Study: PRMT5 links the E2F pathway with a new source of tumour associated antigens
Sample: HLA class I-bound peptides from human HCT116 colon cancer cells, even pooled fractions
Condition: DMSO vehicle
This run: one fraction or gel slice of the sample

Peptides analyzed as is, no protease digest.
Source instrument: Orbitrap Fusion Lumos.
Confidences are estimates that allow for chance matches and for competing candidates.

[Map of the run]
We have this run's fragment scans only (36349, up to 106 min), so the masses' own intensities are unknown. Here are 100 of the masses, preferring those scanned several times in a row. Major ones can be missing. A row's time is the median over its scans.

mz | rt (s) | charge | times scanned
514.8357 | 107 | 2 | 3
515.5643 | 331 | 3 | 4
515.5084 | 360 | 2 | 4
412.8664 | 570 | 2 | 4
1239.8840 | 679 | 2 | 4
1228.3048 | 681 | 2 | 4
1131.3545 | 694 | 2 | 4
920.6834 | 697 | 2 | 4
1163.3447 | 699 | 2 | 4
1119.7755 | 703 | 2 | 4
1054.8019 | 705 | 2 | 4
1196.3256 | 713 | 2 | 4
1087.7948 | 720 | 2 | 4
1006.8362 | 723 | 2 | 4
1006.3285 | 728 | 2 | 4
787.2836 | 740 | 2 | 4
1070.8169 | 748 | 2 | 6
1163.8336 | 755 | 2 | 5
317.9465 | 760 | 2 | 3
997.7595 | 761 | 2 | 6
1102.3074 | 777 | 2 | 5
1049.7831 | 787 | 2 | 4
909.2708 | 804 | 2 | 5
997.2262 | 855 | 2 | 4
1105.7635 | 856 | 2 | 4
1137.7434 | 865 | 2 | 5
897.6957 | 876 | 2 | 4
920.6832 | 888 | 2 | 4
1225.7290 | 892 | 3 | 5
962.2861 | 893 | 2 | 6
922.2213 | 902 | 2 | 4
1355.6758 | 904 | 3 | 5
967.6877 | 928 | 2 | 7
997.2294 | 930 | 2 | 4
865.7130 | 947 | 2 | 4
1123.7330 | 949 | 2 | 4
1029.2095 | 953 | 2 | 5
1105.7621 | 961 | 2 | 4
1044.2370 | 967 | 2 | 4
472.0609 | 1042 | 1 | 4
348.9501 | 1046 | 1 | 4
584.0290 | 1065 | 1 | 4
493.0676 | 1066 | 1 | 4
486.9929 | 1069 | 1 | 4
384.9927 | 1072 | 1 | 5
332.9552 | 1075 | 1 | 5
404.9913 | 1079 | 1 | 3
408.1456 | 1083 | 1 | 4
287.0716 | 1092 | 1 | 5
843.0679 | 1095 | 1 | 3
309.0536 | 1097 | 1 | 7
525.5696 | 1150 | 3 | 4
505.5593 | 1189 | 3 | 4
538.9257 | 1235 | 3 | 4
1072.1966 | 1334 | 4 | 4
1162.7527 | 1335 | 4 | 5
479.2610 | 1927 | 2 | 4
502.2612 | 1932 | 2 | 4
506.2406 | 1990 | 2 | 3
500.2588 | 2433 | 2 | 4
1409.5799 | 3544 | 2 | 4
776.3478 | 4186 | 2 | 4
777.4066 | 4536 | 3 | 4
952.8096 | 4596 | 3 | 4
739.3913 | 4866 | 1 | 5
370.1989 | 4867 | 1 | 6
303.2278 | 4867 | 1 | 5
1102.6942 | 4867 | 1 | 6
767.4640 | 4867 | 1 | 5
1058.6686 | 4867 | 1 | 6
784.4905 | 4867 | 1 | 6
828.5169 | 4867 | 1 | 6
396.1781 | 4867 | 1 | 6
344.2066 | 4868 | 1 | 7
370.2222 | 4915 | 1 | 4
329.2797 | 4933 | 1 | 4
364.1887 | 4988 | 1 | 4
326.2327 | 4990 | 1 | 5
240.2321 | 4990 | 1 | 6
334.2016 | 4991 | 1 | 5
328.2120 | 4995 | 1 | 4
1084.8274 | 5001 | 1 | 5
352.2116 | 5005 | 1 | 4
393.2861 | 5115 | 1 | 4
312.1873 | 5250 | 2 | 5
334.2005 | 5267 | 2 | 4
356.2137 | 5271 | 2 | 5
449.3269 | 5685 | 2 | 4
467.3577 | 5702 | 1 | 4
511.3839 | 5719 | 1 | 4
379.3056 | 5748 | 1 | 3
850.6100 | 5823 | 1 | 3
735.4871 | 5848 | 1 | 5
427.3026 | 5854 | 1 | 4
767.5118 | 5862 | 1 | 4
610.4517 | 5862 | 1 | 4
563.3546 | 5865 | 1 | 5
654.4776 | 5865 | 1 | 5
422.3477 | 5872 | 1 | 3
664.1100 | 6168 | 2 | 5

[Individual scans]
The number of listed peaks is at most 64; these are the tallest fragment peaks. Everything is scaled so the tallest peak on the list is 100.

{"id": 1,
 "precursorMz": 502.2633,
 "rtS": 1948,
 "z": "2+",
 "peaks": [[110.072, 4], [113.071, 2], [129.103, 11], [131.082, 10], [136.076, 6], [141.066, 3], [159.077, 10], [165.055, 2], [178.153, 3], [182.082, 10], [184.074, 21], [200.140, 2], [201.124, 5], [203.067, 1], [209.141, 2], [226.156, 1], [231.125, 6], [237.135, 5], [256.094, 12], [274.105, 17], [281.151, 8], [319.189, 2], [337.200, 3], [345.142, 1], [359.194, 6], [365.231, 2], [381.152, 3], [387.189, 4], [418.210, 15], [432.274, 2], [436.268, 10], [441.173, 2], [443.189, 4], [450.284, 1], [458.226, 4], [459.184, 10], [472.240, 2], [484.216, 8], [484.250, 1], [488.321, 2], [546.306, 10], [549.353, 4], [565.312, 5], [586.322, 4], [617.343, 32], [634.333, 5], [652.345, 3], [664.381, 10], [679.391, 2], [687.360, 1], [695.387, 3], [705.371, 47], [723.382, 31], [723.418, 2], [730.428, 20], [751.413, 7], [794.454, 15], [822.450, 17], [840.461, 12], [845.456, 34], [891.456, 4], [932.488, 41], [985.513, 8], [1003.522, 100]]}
Rank 1: ASDIAKHVY (prob. 99%)
Protein: Ubiquitin-like protein 3 (UBL3, O95164)
Annotation: 110.072: immonium H | 131.082: a2 | 136.076: immonium Y | 141.066: b2-H2O | 159.077: b2 | 182.082: y1 | 200.140: internal AK | 203.067: internal SD | 209.141: internal HV-CO | 237.135: internal HV | 256.094: b3-H2O | 274.105: b3 | 281.151: y2 | 337.200: internal AKH | 359.194: a4 | 365.231: internal KHV | 387.189: b4 | 418.210: y3 | 436.268: internal AKHV | 450.284: internal IAKH | 458.226: b5 | 546.306: y4 | 586.322: b6 | 617.343: y5 | 695.387: a7 | 705.371: b7-H2O | 723.382: b7 | 730.428: y6 | 794.454: a8 | 822.450: b8 | 845.456: y7 | 932.488: y8 | 1003.522: p

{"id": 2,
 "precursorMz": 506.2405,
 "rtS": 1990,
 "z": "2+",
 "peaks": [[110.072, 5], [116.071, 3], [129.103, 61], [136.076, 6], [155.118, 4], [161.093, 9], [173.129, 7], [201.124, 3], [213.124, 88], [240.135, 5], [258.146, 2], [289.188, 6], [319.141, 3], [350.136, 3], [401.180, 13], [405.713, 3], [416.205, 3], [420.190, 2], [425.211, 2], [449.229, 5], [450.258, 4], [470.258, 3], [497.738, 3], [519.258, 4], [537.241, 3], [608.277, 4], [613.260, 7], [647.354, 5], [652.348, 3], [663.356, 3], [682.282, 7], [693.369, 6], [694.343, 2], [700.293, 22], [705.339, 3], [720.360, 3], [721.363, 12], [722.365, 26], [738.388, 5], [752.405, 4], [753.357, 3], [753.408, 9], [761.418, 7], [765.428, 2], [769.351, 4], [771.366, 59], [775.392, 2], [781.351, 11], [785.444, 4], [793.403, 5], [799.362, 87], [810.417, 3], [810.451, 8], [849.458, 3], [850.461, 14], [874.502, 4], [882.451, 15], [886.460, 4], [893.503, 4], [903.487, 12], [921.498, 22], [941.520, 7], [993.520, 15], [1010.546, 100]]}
Rank 1: REDPDSVPP (prob. 99%)
Protein: Sulfiredoxin-1 (SRXN1, Q9BYN0)
Annotation: 116.071: y1 | 213.124: y2 | 401.180: b3 | 613.260: b5 | 682.282: b6-H2O | 700.293: b6 | 771.366: a7 | 781.351: b7-H2O | 799.362: b7

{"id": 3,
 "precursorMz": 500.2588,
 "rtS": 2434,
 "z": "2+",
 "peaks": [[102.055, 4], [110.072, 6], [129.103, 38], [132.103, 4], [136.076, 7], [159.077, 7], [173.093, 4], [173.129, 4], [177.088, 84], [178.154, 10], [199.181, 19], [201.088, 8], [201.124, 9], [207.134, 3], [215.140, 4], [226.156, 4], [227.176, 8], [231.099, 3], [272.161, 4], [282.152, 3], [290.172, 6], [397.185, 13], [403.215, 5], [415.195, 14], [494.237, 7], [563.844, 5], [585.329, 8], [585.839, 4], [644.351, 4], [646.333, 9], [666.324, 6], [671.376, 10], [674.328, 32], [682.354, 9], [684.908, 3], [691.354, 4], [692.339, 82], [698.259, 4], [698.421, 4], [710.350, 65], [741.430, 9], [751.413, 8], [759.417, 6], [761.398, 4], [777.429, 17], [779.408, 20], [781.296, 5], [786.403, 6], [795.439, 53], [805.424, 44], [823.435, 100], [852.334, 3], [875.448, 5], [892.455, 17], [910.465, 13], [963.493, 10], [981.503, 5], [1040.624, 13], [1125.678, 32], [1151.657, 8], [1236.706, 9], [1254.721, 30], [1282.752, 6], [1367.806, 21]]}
Rank 1: EERPPTLSA (prob. 99%)
Protein: A-kinase-interacting protein 1 (AKIP1, Q9NQ31)
Annotation: 102.055: a1 | 159.077: y2-H2O | 173.129: internal LS-CO | 177.088: y2 | 201.124: internal LS | 215.140: internal TL | 231.099: a2 | 272.161: y3-H2O | 290.172: y3 | 397.185: b3-H2O | 403.215: b7-H2O(2+) | 415.195: b3 | 494.237: b4-H2O | 585.329: y6 | 682.354: a6 | 692.339: b6-H2O | 710.350: b6 | 741.430: y7 | 795.439: a7 | 805.424: b7-H2O | 823.435: b7 | 892.455: b8-H2O | 910.465: b8

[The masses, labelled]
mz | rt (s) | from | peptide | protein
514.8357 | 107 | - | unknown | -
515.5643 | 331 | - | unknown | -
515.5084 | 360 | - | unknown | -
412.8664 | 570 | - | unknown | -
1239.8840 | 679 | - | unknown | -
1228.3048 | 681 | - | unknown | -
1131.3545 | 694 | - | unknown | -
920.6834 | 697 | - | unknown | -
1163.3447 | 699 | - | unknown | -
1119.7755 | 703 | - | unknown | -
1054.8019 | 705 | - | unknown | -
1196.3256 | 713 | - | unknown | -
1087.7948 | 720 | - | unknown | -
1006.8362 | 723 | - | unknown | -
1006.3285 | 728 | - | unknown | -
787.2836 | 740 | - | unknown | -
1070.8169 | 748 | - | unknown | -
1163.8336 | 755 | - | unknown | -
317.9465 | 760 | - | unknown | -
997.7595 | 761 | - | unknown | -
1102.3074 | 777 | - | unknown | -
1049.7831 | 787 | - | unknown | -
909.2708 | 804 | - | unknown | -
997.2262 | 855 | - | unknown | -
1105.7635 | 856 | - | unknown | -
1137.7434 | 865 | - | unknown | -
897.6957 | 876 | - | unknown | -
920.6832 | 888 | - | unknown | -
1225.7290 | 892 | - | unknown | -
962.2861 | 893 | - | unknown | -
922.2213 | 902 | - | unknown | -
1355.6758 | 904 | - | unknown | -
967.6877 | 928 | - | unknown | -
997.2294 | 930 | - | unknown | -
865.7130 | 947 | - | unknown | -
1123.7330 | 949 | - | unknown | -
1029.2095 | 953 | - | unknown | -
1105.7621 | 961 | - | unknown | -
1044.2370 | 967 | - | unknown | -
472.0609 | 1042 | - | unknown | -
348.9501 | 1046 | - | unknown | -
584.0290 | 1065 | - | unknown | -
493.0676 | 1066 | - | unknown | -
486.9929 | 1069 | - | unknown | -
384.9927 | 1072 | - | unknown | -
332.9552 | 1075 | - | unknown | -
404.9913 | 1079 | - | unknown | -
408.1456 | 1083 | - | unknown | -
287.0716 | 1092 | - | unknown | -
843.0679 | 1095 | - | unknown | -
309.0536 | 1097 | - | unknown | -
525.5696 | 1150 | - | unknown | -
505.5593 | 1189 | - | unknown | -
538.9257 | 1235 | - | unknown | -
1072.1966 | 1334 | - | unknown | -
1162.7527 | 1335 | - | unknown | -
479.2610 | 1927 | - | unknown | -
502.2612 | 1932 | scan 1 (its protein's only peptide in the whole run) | ASDIAKHVY | UBL3 (rests on one peptide)
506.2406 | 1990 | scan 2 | REDPDSVPP | SRXN1
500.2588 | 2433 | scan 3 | EERPPTLSA | AKIP1
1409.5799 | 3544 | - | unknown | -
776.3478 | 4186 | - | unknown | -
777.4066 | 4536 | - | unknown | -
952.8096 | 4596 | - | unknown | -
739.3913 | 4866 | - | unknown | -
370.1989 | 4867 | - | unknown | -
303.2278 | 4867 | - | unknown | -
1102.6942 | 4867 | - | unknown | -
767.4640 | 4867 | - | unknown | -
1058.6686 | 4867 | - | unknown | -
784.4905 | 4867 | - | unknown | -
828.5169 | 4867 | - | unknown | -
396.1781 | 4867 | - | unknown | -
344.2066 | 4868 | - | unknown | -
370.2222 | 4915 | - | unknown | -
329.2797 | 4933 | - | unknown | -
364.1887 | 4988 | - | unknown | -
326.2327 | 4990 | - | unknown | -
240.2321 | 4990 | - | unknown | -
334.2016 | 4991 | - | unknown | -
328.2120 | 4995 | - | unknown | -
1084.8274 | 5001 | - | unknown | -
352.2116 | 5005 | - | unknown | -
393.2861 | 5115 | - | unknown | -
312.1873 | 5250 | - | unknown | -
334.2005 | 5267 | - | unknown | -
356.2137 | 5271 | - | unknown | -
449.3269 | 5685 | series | likely an ethoxylated polymer, in a series 44.026 Da apart in neutral mass | -
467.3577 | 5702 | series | likely an ethoxylated polymer, in a series 44.026 Da apart in neutral mass | -
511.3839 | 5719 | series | likely an ethoxylated polymer, in a series 44.026 Da apart in neutral mass | -
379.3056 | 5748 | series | likely an ethoxylated polymer, in a series 44.026 Da apart in neutral mass | -
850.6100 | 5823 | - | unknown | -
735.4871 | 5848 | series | likely an ethoxylated polymer, in a series 44.026 Da apart in neutral mass | -
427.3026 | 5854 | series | likely an ethoxylated polymer, in a series 44.026 Da apart in neutral mass | -
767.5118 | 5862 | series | likely an ethoxylated polymer, in a series 44.026 Da apart in neutral mass | -
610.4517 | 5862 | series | likely an ethoxylated polymer, in a series 44.026 Da apart in neutral mass | -
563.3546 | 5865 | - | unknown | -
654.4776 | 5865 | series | likely an ethoxylated polymer, in a series 44.026 Da apart in neutral mass | -
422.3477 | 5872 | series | likely an ethoxylated polymer, in a series 44.026 Da apart in neutral mass | -
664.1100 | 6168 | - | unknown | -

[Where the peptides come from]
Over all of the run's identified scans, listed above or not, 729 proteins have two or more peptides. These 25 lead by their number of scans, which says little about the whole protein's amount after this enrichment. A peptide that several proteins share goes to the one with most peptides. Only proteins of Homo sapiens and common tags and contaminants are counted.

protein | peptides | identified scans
Ubiquitin-ribosomal protein eL40 fusion protein (UBA52, P62987) | 12 | 17
Plectin (PLEC, Q15149) | 16 | 16
A-kinase anchor protein 12 (AKAP12, Q02952) | 13 | 15
Cytoplasmic dynein 1 heavy chain 1 (DYNC1H1, Q14204) | 11 | 14
Keratin, type I cytoskeletal 19 (KRT19, P08727) | 10 | 13
Heat shock protein HSP 90-beta (HSP90AB1, P08238) (or a close relative) | 4 | 12
Stathmin (STMN1, P16949) | 4 | 12
Keratin, type II cytoskeletal 8 (KRT8, P05787) | 8 | 11
E3 ubiquitin/ISG15 ligase TRIM25 (TRIM25, Q14258) | 4 | 11
Prelamin-A/C (LMNA, P02545) | 8 | 10
Nucleoprotein TPR (TPR, P12270) | 7 | 10
Coatomer subunit gamma-1 (COPG1, Q9Y678) | 8 | 9
Junction plakoglobin (JUP, P14923) | 7 | 9
Fatty acid synthase (FASN, P49327) | 7 | 9
Elongation factor 2 (EEF2, P13639) | 7 | 9
Asparagine synthetase [glutamine-hydrolyzing] (ASNS, P08243) | 6 | 9
Eukaryotic translation initiation factor 3 subunit A (EIF3A, Q14152) | 3 | 9
Serine/threonine-protein kinase PLK1 (PLK1, P53350) | 2 | 9
Cyclin-dependent kinases regulatory subunit 2 (CKS2, P33552) | 2 | 9
DNA damage-binding protein 1 (DDB1, Q16531) | 7 | 8
Protocadherin Fat 1 (FAT1, Q14517) | 7 | 8
Transformation/transcription domain-associated protein (TRRAP, Q9Y4A5) | 6 | 8
Actin, cytoplasmic 1 (ACTB, P60709) (or a close relative) | 5 | 8
T-complex protein 1 subunit zeta (CCT6A, P40227) | 5 | 8
Sister chromatid cohesion protein PDS5 homolog A (PDS5A, Q29RF7) | 5 | 8